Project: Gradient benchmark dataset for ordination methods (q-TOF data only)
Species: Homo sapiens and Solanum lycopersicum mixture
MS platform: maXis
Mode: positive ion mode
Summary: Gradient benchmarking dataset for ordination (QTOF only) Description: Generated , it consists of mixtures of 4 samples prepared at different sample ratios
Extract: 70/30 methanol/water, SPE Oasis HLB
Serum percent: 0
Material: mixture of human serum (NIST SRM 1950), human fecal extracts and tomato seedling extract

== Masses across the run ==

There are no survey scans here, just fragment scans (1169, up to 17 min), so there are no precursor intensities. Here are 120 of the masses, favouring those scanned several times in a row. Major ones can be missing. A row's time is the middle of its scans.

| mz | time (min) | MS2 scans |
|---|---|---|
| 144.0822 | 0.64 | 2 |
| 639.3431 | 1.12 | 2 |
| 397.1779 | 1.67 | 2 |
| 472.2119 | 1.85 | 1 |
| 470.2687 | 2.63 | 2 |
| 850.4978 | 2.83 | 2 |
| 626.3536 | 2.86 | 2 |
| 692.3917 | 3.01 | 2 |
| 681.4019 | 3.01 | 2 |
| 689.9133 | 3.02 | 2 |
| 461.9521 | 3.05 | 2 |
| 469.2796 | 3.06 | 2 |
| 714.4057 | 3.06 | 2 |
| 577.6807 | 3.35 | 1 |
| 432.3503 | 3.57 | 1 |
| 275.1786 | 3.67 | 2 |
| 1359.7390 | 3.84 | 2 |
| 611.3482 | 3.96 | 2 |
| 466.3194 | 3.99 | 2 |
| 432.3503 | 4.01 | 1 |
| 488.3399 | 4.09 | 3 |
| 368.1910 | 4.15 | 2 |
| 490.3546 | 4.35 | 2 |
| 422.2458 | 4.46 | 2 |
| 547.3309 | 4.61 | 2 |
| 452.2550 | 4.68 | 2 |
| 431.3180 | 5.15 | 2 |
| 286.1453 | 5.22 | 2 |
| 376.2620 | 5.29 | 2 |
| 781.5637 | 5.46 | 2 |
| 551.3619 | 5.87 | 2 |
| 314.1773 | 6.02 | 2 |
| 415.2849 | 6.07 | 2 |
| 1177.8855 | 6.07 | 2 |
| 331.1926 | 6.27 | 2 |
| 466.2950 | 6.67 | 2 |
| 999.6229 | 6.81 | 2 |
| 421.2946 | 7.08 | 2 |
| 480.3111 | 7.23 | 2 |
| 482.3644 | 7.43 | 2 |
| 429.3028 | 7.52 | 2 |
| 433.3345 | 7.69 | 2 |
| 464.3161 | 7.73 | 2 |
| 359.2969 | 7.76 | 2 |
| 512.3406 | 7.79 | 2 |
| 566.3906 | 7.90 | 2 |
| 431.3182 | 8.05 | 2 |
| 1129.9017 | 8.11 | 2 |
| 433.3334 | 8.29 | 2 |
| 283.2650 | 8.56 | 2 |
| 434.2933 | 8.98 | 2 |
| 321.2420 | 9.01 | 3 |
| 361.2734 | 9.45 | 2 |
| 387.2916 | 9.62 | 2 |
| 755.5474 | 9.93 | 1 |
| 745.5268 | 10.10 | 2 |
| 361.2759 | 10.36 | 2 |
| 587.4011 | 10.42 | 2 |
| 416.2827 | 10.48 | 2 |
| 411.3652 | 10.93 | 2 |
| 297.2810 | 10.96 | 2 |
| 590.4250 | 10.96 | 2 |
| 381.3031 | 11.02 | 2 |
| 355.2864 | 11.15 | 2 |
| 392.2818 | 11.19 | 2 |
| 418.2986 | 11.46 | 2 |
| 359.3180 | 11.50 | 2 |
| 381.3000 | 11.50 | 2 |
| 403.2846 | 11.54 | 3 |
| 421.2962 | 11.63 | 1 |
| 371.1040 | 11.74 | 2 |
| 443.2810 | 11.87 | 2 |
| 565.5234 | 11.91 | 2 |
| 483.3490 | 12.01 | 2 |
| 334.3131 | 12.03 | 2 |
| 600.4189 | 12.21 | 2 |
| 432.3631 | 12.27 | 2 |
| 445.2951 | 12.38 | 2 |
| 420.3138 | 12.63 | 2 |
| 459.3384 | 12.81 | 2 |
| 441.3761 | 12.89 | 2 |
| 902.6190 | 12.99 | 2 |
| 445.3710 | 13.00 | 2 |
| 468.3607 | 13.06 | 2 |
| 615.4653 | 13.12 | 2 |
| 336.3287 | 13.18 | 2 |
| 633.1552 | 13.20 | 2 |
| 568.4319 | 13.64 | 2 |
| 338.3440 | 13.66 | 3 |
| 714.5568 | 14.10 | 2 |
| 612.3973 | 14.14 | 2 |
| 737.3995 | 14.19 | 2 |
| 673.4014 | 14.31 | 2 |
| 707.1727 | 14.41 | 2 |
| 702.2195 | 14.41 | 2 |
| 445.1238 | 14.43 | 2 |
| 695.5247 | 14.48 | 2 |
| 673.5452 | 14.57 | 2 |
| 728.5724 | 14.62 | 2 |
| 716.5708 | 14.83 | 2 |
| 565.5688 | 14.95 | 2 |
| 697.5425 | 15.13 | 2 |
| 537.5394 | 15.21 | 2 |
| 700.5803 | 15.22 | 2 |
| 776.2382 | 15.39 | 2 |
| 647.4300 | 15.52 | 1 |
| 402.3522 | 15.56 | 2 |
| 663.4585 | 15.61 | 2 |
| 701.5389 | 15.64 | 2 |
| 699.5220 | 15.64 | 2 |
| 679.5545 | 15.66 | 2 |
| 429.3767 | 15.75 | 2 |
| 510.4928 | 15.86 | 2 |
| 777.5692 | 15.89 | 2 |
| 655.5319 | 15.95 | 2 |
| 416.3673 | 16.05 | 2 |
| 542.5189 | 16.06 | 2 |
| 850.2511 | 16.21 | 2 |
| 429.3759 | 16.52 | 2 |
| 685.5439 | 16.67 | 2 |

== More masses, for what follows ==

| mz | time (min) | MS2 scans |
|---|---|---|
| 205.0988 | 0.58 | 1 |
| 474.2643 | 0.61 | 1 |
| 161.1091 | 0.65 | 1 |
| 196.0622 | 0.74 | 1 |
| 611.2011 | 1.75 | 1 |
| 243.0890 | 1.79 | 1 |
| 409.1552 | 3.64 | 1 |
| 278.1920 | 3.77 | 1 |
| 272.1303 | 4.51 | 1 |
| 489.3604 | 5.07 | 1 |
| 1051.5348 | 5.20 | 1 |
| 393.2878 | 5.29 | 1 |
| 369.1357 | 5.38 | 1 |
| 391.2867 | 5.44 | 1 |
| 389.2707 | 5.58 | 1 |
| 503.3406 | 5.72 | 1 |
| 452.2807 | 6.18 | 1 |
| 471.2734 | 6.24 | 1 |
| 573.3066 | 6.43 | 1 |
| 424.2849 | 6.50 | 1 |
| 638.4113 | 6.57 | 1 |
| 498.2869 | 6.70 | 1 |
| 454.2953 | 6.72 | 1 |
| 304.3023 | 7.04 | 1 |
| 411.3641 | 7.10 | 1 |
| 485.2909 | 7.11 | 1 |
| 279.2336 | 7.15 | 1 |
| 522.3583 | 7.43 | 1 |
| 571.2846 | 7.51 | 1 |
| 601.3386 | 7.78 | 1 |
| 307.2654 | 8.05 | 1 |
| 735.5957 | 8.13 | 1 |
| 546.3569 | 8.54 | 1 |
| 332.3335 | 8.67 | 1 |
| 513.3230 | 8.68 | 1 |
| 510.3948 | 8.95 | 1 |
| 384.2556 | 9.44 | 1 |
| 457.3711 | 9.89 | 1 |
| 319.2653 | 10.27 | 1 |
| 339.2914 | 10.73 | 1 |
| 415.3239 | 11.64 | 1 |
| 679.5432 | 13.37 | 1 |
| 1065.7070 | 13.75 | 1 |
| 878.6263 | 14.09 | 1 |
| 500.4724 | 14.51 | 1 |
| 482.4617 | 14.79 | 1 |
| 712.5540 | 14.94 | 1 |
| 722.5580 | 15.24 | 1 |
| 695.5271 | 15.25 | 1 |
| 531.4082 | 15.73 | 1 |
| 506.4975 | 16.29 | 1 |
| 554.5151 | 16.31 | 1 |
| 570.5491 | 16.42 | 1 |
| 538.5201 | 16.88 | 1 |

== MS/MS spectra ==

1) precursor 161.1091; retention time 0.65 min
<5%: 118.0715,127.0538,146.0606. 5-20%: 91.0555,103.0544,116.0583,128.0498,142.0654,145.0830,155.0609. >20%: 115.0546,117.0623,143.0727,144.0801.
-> Likely Tryptamine, NCCc1c[nH]c2ccccc12 (C10H12N2, [M+H]+).
Possible structures for C10H12N2 [M+H]+ (probability):
- 82% Tryptamine, NCCc1c[nH]c2ccccc12
- 18% none of these
Fragment ions:
- 103.0544 C8H7+ (loss of C2H6N2)
- 115.0546 C9H7+ (loss of CH6N2)
- 143.0727 C10H9N+•
- 144.0801 C10H10N+ (loss of NH3)

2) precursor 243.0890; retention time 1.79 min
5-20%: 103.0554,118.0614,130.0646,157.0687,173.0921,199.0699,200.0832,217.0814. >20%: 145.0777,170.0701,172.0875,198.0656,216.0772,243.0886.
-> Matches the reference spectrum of lumichrome. Formula C12H10N4O2, ion [M+H]+, structure Cc1cc2nc3[nH]c(=O)[nH]c(=O)c3nc2cc1C. Regioisomers cannot be ruled out by MS2.
Fragment ions:
- 130.0646 C9H8N+
- 172.0875 C10H10N3+ (loss of C2HNO2)
- 198.0656 C11H8N3O+ (loss of CH3NO)
- 216.0772 C11H10N3O2+ (loss of HCN)
- 243.0886 precursor

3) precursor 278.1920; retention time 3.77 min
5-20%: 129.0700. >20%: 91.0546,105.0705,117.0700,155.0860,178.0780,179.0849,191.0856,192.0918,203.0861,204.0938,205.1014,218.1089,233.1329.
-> C20H23N, seen as [M+H]+. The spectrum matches Amitriptyline, c1ccc2c(c1)C(=CCCN(C)C)c1ccccc1CC2 (MSI level 2).
Fragment ions:
- 91.0546 C7H7+ benzyl/tropylium
- 105.0705 C8H9+
- 117.0700 C9H9+
- 129.0700 C10H9+
- 155.0860 C12H11+
- 178.0780 C14H10+•
- 179.0849 C14H11+ (loss of C6H13N)
- 191.0856 C15H11+ (loss of C5H13N)
- 204.0938 C16H12+•
- 205.1014 C16H13+ (*C=C1c2ccccc2CCc2ccccc21)
- 218.1089 C17H14+•
- 233.1329 C18H17+ (loss of C2H7N)

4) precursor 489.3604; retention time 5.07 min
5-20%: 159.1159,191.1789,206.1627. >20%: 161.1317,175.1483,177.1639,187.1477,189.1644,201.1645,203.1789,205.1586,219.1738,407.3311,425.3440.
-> [M+H]+ of C30H48O5. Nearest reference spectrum euscaphic acid, C1=C2C3C(C(=O)O)(CCC(C)C3(C)O)CCC2(C)C2(C)CCC3C(C)(C)C(O)C(O)CC3(C)C2C1; the fit is partial, so an isomer is as likely. The spectrum does not separate it from arjunic acid (CC1(C)CCC2(C(=O)O)CCC3(C)C(=CCC4C5(C)CC(O)C(O)C(C)(C)C5CCC43C)C2C1O).
Fragment ions:
- 161.1317 C12H17+
- 175.1483 C13H19+
- 177.1639 C13H21+
- 187.1477 C14H19+
- 189.1644 C14H21+
- 191.1789 C14H23+
- 201.1645 C15H21+
- 205.1586 C14H21O+
- 219.1738 C15H23O+
- 407.3311 C29H43O+
- 425.3440 C29H45O2+ (loss of CH2O2 + H2O)

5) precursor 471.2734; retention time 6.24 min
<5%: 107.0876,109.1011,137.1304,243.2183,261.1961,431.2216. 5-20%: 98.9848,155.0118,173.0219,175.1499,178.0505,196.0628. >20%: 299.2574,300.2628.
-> Tentatively the lipid LPG 15:0 (C21H43O9P, [M+H]+). A better scan would help confirm this.
Fragment ions:
- 98.9848 H4O4P+
- 109.1011 C8H13+
- 173.0219 C3H10O6P+
- 299.2574 C18H35O3+

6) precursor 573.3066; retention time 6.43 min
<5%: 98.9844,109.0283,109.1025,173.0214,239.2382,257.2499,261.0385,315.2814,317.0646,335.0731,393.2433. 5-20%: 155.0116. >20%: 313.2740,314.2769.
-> Probably LPI 16:0, C25H49O12P, as [M+H]+.
Fragment ions:
- 98.9844 H4O4P+
- 239.2382 C16H31O+
- 313.2740 C19H37O3+

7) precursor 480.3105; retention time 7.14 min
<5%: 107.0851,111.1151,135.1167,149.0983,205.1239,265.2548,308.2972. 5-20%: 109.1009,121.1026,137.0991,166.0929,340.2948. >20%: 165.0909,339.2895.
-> Lipid: LPE 18:1 (C23H46NO7P, [M+H]+). Double-bond position and branching are not determined.
Fragment ions:
- 109.1009 C8H13+
- 135.1167 C10H15+
- 165.0909 C10H13O2+
- 339.2895 C21H39O3+

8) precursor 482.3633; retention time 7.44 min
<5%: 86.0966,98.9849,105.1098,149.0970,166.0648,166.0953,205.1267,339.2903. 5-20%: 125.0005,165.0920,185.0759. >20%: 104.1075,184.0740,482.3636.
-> Tentative: LPC O-16:0 (C24H52NO6P, [M+H]+).
Fragment ions:
- 86.0966 C5H12N+
- 98.9849 H4O4P+
- 104.1075 C5H14NO+
- 125.0005 C2H6O4P+
- 184.0740 C5H15NO4P+
- 482.3636 precursor

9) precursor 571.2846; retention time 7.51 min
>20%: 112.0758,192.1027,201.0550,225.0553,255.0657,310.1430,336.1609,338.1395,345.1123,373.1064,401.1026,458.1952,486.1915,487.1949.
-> [M+H]+ of C34H38N2O6; a weak lead is O=C(C1C=CC(c2ccc3c(c2)OCO3)C(C=Cc2ccc3c(c2)OCO3)C1C(=O)N1CCCCC1)N1CCCCC1 or something close to it.
Possible structures for C34H38N2O6 [M+H]+ (probability):
- 16% O=C(C1C=CC(c2ccc3c(c2)OCO3)C(C=Cc2ccc3c(c2)OCO3)C1C(=O)N1CCCCC1)N1CCCCC1
- 13% O=C(C1C=CC(c2ccc3c(c2)OCO3)C(C(=O)N2CCCCC2)C1C=Cc1ccc2c(c1)OCO2)N1CCCCC1
- 5% Pipercyclobutanamide A(rel), O=C(C=CC1C(C=Cc2ccc3c(c2)OCO3)C(C(=O)N2CCCCC2)C1c1ccc2c(c1)OCO2)N1CCCCC1
- 5% O=C(C=CC1C(c2ccc3c(c2)OCO3)C=CC(C(=O)N2CCCCC2)C1c1ccc2c(c1)OCO2)N1CCCCC1
- 3% O=C(C1C(C=Cc2ccc3c(c2)OCO3)C(C=Cc2ccc3c(c2)OCO3)C1C(=O)N1CCCCC1)N1CCCCC1
- 58% none of these
Fragment ions:
- 112.0758 C6H10NO+
- 192.1027 C11H14NO2+
- 201.0550 C12H9O3+
- 225.0553 C14H9O3+
- 255.0657 C15H11O4+
- 310.1430 C19H20NO3+
- 336.1609 C21H22NO3+
- 338.1395 C20H20NO4+
- 345.1123 C22H17O4+
- 373.1064 C23H17O5+
- 401.1026 C24H17O6+
- 458.1952 C28H28NO5+
- 486.1915 C29H28NO6+ (loss of C5H11N)

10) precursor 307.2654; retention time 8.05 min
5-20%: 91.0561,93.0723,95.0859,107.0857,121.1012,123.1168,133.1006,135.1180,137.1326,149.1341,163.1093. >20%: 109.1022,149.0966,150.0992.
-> Tentatively the lipid FA 20:3 (C20H34O2, [M+H]+).
Fragment ions:
- 95.0859 C7H11+
- 107.0857 C8H11+
- 109.1022 C8H13+
- 121.1012 C9H13+
- 123.1168 C9H15+
- 133.1006 C10H13+
- 135.1180 C10H15+
- 137.1326 C10H17+
- 149.0966 C10H13O+

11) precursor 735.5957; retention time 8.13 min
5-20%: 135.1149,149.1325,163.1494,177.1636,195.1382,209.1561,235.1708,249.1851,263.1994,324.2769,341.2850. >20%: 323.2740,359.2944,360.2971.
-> [M+H]+ of C48H78O5; a weak lead is CC(CCC(=O)OC1CCC2(C)C(CCC3C2CCC2(C)C(C(C)CCC(=O)O)CCC32)C1)C1CCC2C3CCC4CC(O)CCC4(C)C3CCC12C or something close to it. Class: Steroids and steroid derivatives.
Possible structures for C48H78O5 [M+H]+ (probability):
- 25% CC(CCC(=O)OC1CCC2(C)C(CCC3C2CCC2(C)C(C(C)CCC(=O)O)CCC32)C1)C1CCC2C3CCC4CC(O)CCC4(C)C3CCC12C
- 4% CC(CCC(=O)OC(=O)CCC(C)C1CCC2C3CCC4CC(O)CCC4(C)C3CCC12C)C1CCC2C3CCC4CC(O)CCC4(C)C3CCC12C
- 71% none of these
Fragment ions:
- 149.1325 C11H17+
- 177.1636 C13H21+
- 195.1382 C12H19O2+
- 249.1851 C16H25O2+
- 323.2740 C24H35+
- 341.2850 C24H37O+
- 359.2944 C24H39O2+

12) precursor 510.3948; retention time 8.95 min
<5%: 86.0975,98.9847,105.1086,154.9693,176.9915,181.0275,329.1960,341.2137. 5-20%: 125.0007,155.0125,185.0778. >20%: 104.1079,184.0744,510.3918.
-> Probably LPC O-18:0, C26H56NO6P, as [M+H]+.
Fragment ions:
- 98.9847 H4O4P+
- 104.1079 C5H14NO+
- 125.0007 C2H6O4P+
- 184.0744 C5H15NO4P+
- 510.3918 precursor

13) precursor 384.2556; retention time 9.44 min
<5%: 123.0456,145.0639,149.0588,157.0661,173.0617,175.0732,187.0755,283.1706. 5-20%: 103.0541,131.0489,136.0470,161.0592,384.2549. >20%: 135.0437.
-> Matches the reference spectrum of guineensine. Formula C24H33NO3, ion [M+H]+, structure CC(C)CNC(=O)C=CC=CCCCCCCC=Cc1ccc2c(c1)OCO2. Branching and double-bond position are not determined by this spectrum.
Fragment ions:
- 103.0541 C8H7+
- 131.0489 C9H7O+
- 135.0437 C8H7O2+
- 161.0592 C10H9O2+
- 187.0755 C12H11O2+
- 283.1706 C19H23O2+
- 384.2549 precursor

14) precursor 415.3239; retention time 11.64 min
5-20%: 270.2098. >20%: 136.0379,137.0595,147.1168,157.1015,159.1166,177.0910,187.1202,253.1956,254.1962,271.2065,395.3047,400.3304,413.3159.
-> Likely diosgenin, CC1CCC2(OC1)OC1CC3C4CC=C5CC(O)CCC5(C)C4CCC3(C)C1C2C or a close isomer (C27H42O3, [M+H]+).
Possible structures for C27H42O3 [M+H]+ (probability):
- 24% diosgenin, CC1CCC2(OC1)OC1CC3C4CC=C5CC(O)CCC5(C)C4CCC3(C)C1C2C
- 15% Pseudodiosgenin, CC1=C(CCC(C)CO)OC2CC3C4CC=C5CC(O)CCC5(C)C4CCC3(C)C12
- 8% CC1CCC2(OC1)OC1CC3C4CC(O)C5CC=CCC5(C)C4CCC3(C)C1C2C
- 5% CC1CCC2(OC1)OC1CC3C4CC=C5CC(O)CCC5(C)C4CCC3C1(C)C2C
- 48% none of these
Fragment ions:
- 137.0595 C8H9O2+
- 147.1168 C11H15+
- 157.1015 C12H13+
- 159.1166 C12H15+
- 177.0910 C11H13O2+
- 253.1956 C19H25+
- 271.2065 C19H27O+

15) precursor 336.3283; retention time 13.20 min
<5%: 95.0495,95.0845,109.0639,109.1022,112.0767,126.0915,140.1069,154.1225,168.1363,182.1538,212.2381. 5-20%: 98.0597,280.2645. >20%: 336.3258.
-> Probably FA 18:2 amide of isobutylamine, C22H41NO, as [M+H]+.
Fragment ions:
- 95.0495 C6H7O+
- 98.0597 C5H8NO+
- 109.0639 C7H9O+
- 109.1022 C8H13+
- 112.0767 C6H10NO+
- 126.0915 C7H12NO+
- 140.1069 C8H14NO+
- 154.1225 C9H16NO+
- 182.1538 C11H20NO+
- 212.2381 C14H30N+
- 280.2645 C18H34NO+ (loss of C4H8)
- 336.3258 precursor

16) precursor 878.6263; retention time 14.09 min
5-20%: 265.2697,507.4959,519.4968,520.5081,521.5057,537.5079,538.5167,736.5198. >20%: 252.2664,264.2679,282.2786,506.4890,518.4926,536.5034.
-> Tentatively the lipid Hex2Cer 34:1;O3 (C46H87NO14, [M+H]+). A better scan would help confirm this.
Fragment ions:
- 264.2679 C18H34N+
- 282.2786 C18H36NO+
- 518.4926 C34H64NO2+
- 520.5081 C34H66NO2+
- 536.5034 C34H66NO3+
- 736.5198 C38H74NO12+

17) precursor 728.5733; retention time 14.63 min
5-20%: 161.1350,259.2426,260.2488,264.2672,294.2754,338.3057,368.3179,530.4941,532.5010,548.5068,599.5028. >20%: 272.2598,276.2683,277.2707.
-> [M+H]+ of HexCer 35:2;O3, C41H77NO9.
Fragment ions:
- 259.2426 C19H31+
- 272.2598 C16H34NO2+
- 276.2683 C19H34N+
- 338.3057 C21H40NO2+
- 368.3179 C22H42NO3+
- 530.4941 C35H64NO2+
- 548.5068 C35H66NO3+
- 599.5028 C39H67O4+

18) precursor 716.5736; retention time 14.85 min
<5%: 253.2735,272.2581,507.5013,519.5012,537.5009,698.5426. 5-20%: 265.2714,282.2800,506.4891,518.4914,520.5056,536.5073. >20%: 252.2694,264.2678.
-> [M+H]+ of HexCer 34:1;O3, C40H77NO9.
Fragment ions:
- 252.2694 C17H34N+
- 264.2678 C18H34N+
- 282.2800 C18H36NO+
- 518.4914 C34H64NO2+

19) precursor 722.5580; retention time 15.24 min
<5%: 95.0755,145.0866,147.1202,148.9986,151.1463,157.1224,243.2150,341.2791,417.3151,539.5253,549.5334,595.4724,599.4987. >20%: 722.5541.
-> Probably HexCer 34:1;O2, C40H77NO8, as [M+Na]+. This ion alone may not settle the call.
Fragment ions:
- 145.0866 C7H13O3+
- 157.1224 C9H17O2+
- 599.4987 C37H68NaO4+
- 722.5541 precursor

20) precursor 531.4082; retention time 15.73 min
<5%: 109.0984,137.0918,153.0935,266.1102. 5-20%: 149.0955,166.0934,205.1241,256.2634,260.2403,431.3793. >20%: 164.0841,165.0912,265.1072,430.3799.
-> Likely vitamin e succinate, Cc1c(C)c2c(c(C)c1OC(=O)CCC(=O)O)CCC(C)(CCCC(C)CCCC(C)CCCC(C)C)O2 or a close isomer (C33H54O5, [M+H]+).
Fragment ions:
- 149.0955 C10H13O+
- 164.0841 C10H12O2+•
- 165.0912 C10H13O2+
- 265.1072 C14H17O5+
- 430.3799 C29H50O2+•

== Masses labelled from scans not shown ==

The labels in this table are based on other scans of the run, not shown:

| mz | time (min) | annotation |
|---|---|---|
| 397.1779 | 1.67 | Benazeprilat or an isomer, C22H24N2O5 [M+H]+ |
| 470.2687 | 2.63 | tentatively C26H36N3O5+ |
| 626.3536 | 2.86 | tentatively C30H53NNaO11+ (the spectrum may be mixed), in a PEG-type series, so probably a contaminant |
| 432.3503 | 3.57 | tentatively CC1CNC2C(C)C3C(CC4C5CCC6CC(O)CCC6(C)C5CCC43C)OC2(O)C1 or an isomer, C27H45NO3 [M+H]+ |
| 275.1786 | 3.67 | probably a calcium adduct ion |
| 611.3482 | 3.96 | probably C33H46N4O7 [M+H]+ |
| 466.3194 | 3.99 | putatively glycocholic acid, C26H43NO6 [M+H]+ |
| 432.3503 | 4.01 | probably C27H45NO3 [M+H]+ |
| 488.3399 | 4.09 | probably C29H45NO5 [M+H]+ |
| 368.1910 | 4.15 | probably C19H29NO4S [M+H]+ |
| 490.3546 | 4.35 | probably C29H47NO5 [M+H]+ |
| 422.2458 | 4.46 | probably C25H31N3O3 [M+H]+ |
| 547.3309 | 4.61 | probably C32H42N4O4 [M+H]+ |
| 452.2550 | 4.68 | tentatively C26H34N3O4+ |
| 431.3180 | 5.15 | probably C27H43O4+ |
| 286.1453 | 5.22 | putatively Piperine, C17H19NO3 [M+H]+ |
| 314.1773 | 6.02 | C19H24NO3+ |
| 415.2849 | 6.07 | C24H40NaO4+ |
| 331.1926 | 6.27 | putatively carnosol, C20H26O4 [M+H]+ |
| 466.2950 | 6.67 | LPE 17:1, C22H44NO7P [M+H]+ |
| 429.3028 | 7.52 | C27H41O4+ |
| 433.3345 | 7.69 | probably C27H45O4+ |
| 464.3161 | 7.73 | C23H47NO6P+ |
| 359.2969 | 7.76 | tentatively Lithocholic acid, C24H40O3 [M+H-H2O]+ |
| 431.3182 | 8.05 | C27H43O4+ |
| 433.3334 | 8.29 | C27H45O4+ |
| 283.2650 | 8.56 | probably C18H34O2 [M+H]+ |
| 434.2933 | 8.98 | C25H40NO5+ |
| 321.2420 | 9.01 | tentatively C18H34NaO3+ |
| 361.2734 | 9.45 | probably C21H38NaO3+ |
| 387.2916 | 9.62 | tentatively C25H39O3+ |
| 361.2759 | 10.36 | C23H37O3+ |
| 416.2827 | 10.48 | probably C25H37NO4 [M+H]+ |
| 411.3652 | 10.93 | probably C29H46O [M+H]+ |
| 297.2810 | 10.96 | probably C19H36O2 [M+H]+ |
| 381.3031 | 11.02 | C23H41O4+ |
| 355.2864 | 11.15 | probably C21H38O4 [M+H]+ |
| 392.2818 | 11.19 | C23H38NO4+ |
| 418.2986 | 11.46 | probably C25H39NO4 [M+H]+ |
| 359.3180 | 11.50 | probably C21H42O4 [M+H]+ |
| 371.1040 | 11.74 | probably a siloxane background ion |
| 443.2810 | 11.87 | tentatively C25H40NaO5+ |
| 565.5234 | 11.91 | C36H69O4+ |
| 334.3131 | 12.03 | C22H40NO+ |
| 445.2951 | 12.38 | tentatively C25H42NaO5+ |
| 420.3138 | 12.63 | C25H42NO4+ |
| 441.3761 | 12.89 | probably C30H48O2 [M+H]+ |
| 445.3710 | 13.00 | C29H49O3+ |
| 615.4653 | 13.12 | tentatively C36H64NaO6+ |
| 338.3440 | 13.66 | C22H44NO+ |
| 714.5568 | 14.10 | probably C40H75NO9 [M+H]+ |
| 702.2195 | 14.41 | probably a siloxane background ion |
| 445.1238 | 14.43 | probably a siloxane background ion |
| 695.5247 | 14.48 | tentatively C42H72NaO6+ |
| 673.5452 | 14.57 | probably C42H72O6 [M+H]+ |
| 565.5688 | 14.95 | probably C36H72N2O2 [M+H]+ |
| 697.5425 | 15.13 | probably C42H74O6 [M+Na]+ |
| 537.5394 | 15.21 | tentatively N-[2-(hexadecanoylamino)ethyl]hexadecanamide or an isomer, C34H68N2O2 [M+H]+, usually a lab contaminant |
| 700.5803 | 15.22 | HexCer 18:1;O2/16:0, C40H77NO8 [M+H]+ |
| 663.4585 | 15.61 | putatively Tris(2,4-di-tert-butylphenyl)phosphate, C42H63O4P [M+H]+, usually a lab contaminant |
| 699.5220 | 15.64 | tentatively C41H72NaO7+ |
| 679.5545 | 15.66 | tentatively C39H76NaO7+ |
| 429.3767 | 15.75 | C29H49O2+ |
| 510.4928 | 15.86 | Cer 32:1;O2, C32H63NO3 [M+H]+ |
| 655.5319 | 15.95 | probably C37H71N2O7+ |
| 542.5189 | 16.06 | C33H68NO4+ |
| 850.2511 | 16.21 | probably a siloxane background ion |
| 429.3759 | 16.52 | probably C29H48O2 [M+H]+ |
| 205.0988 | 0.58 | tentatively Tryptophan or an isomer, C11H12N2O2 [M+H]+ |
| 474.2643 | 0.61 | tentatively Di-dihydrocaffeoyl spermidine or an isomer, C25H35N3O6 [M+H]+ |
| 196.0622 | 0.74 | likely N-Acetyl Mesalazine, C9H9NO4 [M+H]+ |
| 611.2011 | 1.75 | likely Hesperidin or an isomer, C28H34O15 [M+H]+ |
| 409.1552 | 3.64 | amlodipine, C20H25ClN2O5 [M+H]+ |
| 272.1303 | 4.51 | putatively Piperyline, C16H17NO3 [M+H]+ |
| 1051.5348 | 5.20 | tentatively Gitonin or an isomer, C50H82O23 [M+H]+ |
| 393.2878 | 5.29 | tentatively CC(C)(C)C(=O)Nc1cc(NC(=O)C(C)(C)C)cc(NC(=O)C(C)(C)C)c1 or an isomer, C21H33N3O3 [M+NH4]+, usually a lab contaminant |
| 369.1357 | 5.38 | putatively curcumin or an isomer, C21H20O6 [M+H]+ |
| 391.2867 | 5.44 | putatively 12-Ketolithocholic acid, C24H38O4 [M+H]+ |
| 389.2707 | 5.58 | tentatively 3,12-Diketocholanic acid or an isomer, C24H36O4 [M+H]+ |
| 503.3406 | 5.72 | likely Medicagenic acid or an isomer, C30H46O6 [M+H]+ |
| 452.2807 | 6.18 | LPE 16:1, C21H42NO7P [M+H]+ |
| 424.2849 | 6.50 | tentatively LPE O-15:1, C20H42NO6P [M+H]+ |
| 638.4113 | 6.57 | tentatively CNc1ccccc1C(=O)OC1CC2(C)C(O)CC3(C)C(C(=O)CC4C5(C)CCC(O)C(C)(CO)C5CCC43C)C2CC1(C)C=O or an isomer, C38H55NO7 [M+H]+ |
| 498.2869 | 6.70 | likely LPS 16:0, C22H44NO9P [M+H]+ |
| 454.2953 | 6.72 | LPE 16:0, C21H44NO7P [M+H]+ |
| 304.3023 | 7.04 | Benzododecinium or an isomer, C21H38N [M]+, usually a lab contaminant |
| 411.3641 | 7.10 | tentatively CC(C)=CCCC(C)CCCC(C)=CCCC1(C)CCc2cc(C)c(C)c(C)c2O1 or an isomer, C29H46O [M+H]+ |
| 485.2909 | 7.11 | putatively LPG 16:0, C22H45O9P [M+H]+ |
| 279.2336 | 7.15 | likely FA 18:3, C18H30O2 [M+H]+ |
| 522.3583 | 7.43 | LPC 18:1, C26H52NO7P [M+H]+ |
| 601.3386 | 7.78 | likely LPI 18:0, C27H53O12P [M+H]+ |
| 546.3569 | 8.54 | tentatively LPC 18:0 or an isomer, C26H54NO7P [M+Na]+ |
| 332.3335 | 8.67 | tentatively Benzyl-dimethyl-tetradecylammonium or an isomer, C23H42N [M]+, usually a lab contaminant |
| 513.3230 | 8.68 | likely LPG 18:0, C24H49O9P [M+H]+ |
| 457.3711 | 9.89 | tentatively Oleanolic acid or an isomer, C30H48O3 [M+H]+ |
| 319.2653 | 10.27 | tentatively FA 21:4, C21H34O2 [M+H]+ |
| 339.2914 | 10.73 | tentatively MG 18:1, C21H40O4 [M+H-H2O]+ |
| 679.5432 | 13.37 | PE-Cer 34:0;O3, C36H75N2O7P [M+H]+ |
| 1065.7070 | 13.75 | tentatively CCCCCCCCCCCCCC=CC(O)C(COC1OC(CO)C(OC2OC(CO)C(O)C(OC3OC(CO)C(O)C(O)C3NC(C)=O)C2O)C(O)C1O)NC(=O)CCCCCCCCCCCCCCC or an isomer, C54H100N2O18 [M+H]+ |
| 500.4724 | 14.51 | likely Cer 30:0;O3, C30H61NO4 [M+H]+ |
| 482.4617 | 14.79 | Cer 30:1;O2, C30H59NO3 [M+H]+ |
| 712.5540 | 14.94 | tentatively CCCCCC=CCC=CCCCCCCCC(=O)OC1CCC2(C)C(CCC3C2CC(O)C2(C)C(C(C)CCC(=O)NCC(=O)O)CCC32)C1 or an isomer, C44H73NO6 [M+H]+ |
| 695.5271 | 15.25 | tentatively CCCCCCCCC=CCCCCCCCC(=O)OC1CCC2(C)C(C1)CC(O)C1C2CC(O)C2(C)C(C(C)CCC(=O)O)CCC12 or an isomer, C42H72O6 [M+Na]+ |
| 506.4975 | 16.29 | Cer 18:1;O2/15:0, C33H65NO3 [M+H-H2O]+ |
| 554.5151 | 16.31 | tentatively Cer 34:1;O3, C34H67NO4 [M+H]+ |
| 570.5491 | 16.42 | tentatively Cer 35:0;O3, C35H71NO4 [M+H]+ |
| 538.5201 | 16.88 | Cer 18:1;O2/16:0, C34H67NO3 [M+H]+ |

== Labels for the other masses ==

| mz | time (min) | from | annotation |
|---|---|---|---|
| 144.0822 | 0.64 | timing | probably [M+H-NH3]+ of the molecule that gives 161.1091 (likely Tryptamine) |
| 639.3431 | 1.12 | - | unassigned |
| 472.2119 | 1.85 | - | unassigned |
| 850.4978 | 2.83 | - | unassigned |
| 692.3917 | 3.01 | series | likely a PEG-type polymer or detergent, in a series 44.026 Da apart in neutral mass |
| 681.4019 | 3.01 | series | likely a PEG-type polymer or detergent, in a series 44.026 Da apart in neutral mass |
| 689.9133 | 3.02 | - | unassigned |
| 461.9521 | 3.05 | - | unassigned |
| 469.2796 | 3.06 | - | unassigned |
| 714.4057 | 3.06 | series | likely a PEG-type polymer or detergent, in a series 44.026 Da apart in neutral mass |
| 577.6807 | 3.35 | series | likely a PEG-type polymer or detergent, in a series 44.026 Da apart in neutral mass |
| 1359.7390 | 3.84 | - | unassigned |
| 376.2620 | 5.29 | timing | probably [M+H]+ of the molecule that gives 393.2878 (C21H33N3O3), usually a lab contaminant |
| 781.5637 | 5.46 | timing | probably [2M+H]+ of the molecule that gives 391.2867 (putatively 12-Ketolithocholic acid) |
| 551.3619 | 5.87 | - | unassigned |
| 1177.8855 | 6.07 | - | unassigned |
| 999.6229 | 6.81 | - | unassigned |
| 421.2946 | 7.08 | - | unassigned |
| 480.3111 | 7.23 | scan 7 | LPE 18:1, C23H46NO7P [M+H]+ |
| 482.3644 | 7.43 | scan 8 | tentatively LPC O-16:0 or an isomer, C24H52NO6P [M+H]+ |
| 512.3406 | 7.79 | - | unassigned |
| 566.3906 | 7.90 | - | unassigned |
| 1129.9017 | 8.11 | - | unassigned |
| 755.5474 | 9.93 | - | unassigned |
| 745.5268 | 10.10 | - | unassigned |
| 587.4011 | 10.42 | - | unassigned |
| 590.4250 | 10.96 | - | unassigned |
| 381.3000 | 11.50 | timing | probably [M+Na]+ of the molecule that gives 359.3180 (C21H42O4) |
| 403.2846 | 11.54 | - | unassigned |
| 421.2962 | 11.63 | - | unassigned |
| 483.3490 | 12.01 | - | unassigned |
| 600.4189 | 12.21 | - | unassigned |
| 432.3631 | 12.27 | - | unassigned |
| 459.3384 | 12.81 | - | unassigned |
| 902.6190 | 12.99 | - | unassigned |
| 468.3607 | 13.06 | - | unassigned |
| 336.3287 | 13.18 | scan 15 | likely FA 18:2 amide of isobutylamine, C22H41NO [M+H]+ |
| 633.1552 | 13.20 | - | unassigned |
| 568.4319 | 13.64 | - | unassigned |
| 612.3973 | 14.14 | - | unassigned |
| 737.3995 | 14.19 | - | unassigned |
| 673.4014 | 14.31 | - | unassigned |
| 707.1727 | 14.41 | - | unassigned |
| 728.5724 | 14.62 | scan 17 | HexCer 35:2;O3, C41H77NO9 [M+H]+ |
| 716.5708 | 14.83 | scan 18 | HexCer 34:1;O3, C40H77NO9 [M+H]+ |
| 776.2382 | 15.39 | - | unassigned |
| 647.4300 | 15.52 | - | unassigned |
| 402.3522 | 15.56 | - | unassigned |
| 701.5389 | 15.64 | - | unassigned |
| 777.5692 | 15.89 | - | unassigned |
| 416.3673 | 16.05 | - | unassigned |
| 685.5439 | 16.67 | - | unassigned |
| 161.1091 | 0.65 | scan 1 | likely Tryptamine, C10H12N2 [M+H]+ |
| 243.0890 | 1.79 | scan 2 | putatively lumichrome, C12H10N4O2 [M+H]+ |
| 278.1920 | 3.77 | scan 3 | putatively Amitriptyline, C20H23N [M+H]+ |
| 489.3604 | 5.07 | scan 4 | tentatively euscaphic acid or an isomer, C30H48O5 [M+H]+ |
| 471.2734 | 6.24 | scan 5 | tentatively LPG 15:0, C21H43O9P [M+H]+ |
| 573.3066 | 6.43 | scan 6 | likely LPI 16:0, C25H49O12P [M+H]+ |
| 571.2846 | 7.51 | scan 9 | tentatively O=C(C1C=CC(c2ccc3c(c2)OCO3)C(C=Cc2ccc3c(c2)OCO3)C1C(=O)N1CCCCC1)N1CCCCC1 or an isomer, C34H38N2O6 [M+H]+ |
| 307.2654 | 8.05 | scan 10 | tentatively FA 20:3, C20H34O2 [M+H]+ |
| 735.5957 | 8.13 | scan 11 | tentatively CC(CCC(=O)OC1CCC2(C)C(CCC3C2CCC2(C)C(C(C)CCC(=O)O)CCC32)C1)C1CCC2C3CCC4CC(O)CCC4(C)C3CCC12C or an isomer, C48H78O5 [M+H]+ |
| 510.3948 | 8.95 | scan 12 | likely LPC O-18:0, C26H56NO6P [M+H]+ |
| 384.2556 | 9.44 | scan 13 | putatively guineensine or an isomer, C24H33NO3 [M+H]+ |
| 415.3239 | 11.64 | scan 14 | likely diosgenin or an isomer, C27H42O3 [M+H]+ |
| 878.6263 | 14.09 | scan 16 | tentatively Hex2Cer 34:1;O3, C46H87NO14 [M+H]+ |
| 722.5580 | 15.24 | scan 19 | likely HexCer 34:1;O2, C40H77NO8 [M+Na]+ |
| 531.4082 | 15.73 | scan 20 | likely vitamin e succinate or an isomer, C33H54O5 [M+H]+ |

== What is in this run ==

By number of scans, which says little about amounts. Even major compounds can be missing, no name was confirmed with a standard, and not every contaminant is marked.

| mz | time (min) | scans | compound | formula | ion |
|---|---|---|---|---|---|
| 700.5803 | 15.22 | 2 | HexCer 18:1;O2/16:0 | C40H77NO8 | [M+H]+ |
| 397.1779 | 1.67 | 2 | Benazeprilat or an isomer | C22H24N2O5 | [M+H]+ |
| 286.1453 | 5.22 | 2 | putatively Piperine | C17H19NO3 | [M+H]+ |
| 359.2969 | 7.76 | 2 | tentatively Lithocholic acid | C24H40O3 | [M+H-H2O]+ |
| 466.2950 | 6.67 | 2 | LPE 17:1 | C22H44NO7P | [M+H]+ |
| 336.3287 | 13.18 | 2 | likely FA 18:2 amide of isobutylamine | C22H41NO | [M+H]+ |
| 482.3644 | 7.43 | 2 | tentatively LPC O-16:0 or an isomer | C24H52NO6P | [M+H]+ |
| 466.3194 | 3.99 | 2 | putatively glycocholic acid | C26H43NO6 | [M+H]+ |
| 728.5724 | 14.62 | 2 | HexCer 35:2;O3 | C41H77NO9 | [M+H]+ |
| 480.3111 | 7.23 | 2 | LPE 18:1 | C23H46NO7P | [M+H]+ |
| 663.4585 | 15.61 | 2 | putatively Tris(2,4-di-tert-butylphenyl)phosphate, usually a lab contaminant | C42H63O4P | [M+H]+ |
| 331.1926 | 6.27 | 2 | putatively carnosol | C20H26O4 | [M+H]+ |
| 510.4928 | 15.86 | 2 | Cer 32:1;O2 | C32H63NO3 | [M+H]+ |
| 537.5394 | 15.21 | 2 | tentatively N-[2-(hexadecanoylamino)ethyl]hexadecanamide or an isomer, usually a lab contaminant | C34H68N2O2 | [M+H]+ |
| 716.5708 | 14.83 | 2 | HexCer 34:1;O3 | C40H77NO9 | [M+H]+ |
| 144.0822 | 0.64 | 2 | likely Tryptamine | C10H12N2 | probably [M+H-NH3]+ |
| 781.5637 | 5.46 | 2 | putatively 12-Ketolithocholic acid | C24H38O4 | probably [2M+H]+ |
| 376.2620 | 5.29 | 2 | tentatively CC(C)(C)C(=O)Nc1cc(NC(=O)C(C)(C)C)cc(NC(=O)C(C)(C)C)c1 or an isomer, usually a lab contaminant | C21H33N3O3 | probably [M+H]+ |
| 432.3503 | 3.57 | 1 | tentatively CC1CNC2C(C)C3C(CC4C5CCC6CC(O)CCC6(C)C5CCC43C)OC2(O)C1 or an isomer | C27H45NO3 | [M+H]+ |
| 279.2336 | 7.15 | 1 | likely FA 18:3 | C18H30O2 | [M+H]+ |
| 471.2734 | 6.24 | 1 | tentatively LPG 15:0 | C21H43O9P | [M+H]+ |
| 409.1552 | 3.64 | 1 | amlodipine | C20H25ClN2O5 | [M+H]+ |
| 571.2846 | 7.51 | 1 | tentatively O=C(C1C=CC(c2ccc3c(c2)OCO3)C(C=Cc2ccc3c(c2)OCO3)C1C(=O)N1CCCCC1)N1CCCCC1 or an isomer | C34H38N2O6 | [M+H]+ |
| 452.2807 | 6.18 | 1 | LPE 16:1 | C21H42NO7P | [M+H]+ |
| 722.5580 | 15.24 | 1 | likely HexCer 34:1;O2 | C40H77NO8 | [M+Na]+ |
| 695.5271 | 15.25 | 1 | tentatively CCCCCCCCC=CCCCCCCCC(=O)OC1CCC2(C)C(C1)CC(O)C1C2CC(O)C2(C)C(C(C)CCC(=O)O)CCC12 or an isomer | C42H72O6 | [M+Na]+ |
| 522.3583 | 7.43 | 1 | LPC 18:1 | C26H52NO7P | [M+H]+ |
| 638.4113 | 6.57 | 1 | tentatively CNc1ccccc1C(=O)OC1CC2(C)C(O)CC3(C)C(C(=O)CC4C5(C)CCC(O)C(C)(CO)C5CCC43C)C2CC1(C)C=O or an isomer | C38H55NO7 | [M+H]+ |
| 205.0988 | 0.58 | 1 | tentatively Tryptophan or an isomer | C11H12N2O2 | [M+H]+ |
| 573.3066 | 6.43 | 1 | likely LPI 16:0 | C25H49O12P | [M+H]+ |
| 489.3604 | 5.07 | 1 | tentatively euscaphic acid or an isomer | C30H48O5 | [M+H]+ |
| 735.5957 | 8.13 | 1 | tentatively CC(CCC(=O)OC1CCC2(C)C(CCC3C2CCC2(C)C(C(C)CCC(=O)O)CCC32)C1)C1CCC2C3CCC4CC(O)CCC4(C)C3CCC12C or an isomer | C48H78O5 | [M+H]+ |
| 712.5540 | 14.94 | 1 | tentatively CCCCCC=CCC=CCCCCCCCC(=O)OC1CCC2(C)C(CCC3C2CC(O)C2(C)C(C(C)CCC(=O)NCC(=O)O)CCC32)C1 or an isomer | C44H73NO6 | [M+H]+ |
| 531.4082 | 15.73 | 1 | likely vitamin e succinate or an isomer | C33H54O5 | [M+H]+ |
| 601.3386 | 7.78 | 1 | likely LPI 18:0 | C27H53O12P | [M+H]+ |
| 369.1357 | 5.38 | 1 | putatively curcumin or an isomer | C21H20O6 | [M+H]+ |
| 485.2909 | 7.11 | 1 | putatively LPG 16:0 | C22H45O9P | [M+H]+ |
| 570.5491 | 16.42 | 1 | tentatively Cer 35:0;O3 | C35H71NO4 | [M+H]+ |
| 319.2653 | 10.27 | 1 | tentatively FA 21:4 | C21H34O2 | [M+H]+ |
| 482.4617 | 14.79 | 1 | Cer 30:1;O2 | C30H59NO3 | [M+H]+ |
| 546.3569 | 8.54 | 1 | tentatively LPC 18:0 or an isomer | C26H54NO7P | [M+Na]+ |
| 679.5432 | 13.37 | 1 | PE-Cer 34:0;O3 | C36H75N2O7P | [M+H]+ |
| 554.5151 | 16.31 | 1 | tentatively Cer 34:1;O3 | C34H67NO4 | [M+H]+ |
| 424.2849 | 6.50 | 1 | tentatively LPE O-15:1 | C20H42NO6P | [M+H]+ |
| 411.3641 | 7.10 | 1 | tentatively CC(C)=CCCC(C)CCCC(C)=CCCC1(C)CCc2cc(C)c(C)c(C)c2O1 or an isomer | C29H46O | [M+H]+ |
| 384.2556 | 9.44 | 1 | putatively guineensine or an isomer | C24H33NO3 | [M+H]+ |
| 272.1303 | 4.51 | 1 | putatively Piperyline | C16H17NO3 | [M+H]+ |
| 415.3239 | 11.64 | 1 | likely diosgenin or an isomer | C27H42O3 | [M+H]+ |
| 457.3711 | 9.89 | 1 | tentatively Oleanolic acid or an isomer | C30H48O3 | [M+H]+ |
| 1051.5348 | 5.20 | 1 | tentatively Gitonin or an isomer | C50H82O23 | [M+H]+ |
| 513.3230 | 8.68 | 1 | likely LPG 18:0 | C24H49O9P | [M+H]+ |
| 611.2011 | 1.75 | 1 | likely Hesperidin or an isomer | C28H34O15 | [M+H]+ |
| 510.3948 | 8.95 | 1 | likely LPC O-18:0 | C26H56NO6P | [M+H]+ |
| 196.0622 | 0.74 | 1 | likely N-Acetyl Mesalazine | C9H9NO4 | [M+H]+ |
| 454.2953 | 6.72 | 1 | LPE 16:0 | C21H44NO7P | [M+H]+ |
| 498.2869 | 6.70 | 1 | likely LPS 16:0 | C22H44NO9P | [M+H]+ |
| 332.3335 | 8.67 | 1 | tentatively Benzyl-dimethyl-tetradecylammonium or an isomer, usually a lab contaminant | C23H42N | [M]+ |
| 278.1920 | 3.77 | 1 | putatively Amitriptyline | C20H23N | [M+H]+ |
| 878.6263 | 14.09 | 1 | tentatively Hex2Cer 34:1;O3 | C46H87NO14 | [M+H]+ |
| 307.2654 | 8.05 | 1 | tentatively FA 20:3 | C20H34O2 | [M+H]+ |
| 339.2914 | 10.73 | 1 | tentatively MG 18:1 | C21H40O4 | [M+H-H2O]+ |
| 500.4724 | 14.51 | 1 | likely Cer 30:0;O3 | C30H61NO4 | [M+H]+ |
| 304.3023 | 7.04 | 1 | Benzododecinium or an isomer, usually a lab contaminant | C21H38N | [M]+ |
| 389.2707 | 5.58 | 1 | tentatively 3,12-Diketocholanic acid or an isomer | C24H36O4 | [M+H]+ |
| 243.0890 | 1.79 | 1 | putatively lumichrome | C12H10N4O2 | [M+H]+ |
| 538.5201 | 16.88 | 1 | Cer 18:1;O2/16:0 | C34H67NO3 | [M+H]+ |
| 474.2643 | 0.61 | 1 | tentatively Di-dihydrocaffeoyl spermidine or an isomer | C25H35N3O6 | [M+H]+ |
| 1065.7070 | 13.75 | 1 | tentatively CCCCCCCCCCCCCC=CC(O)C(COC1OC(CO)C(OC2OC(CO)C(O)C(OC3OC(CO)C(O)C(O)C3NC(C)=O)C2O)C(O)C1O)NC(=O)CCCCCCCCCCCCCCC or an isomer | C54H100N2O18 | [M+H]+ |
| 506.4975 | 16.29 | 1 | Cer 18:1;O2/15:0 | C33H65NO3 | [M+H-H2O]+ |
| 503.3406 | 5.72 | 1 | likely Medicagenic acid or an isomer | C30H46O6 | [M+H]+ |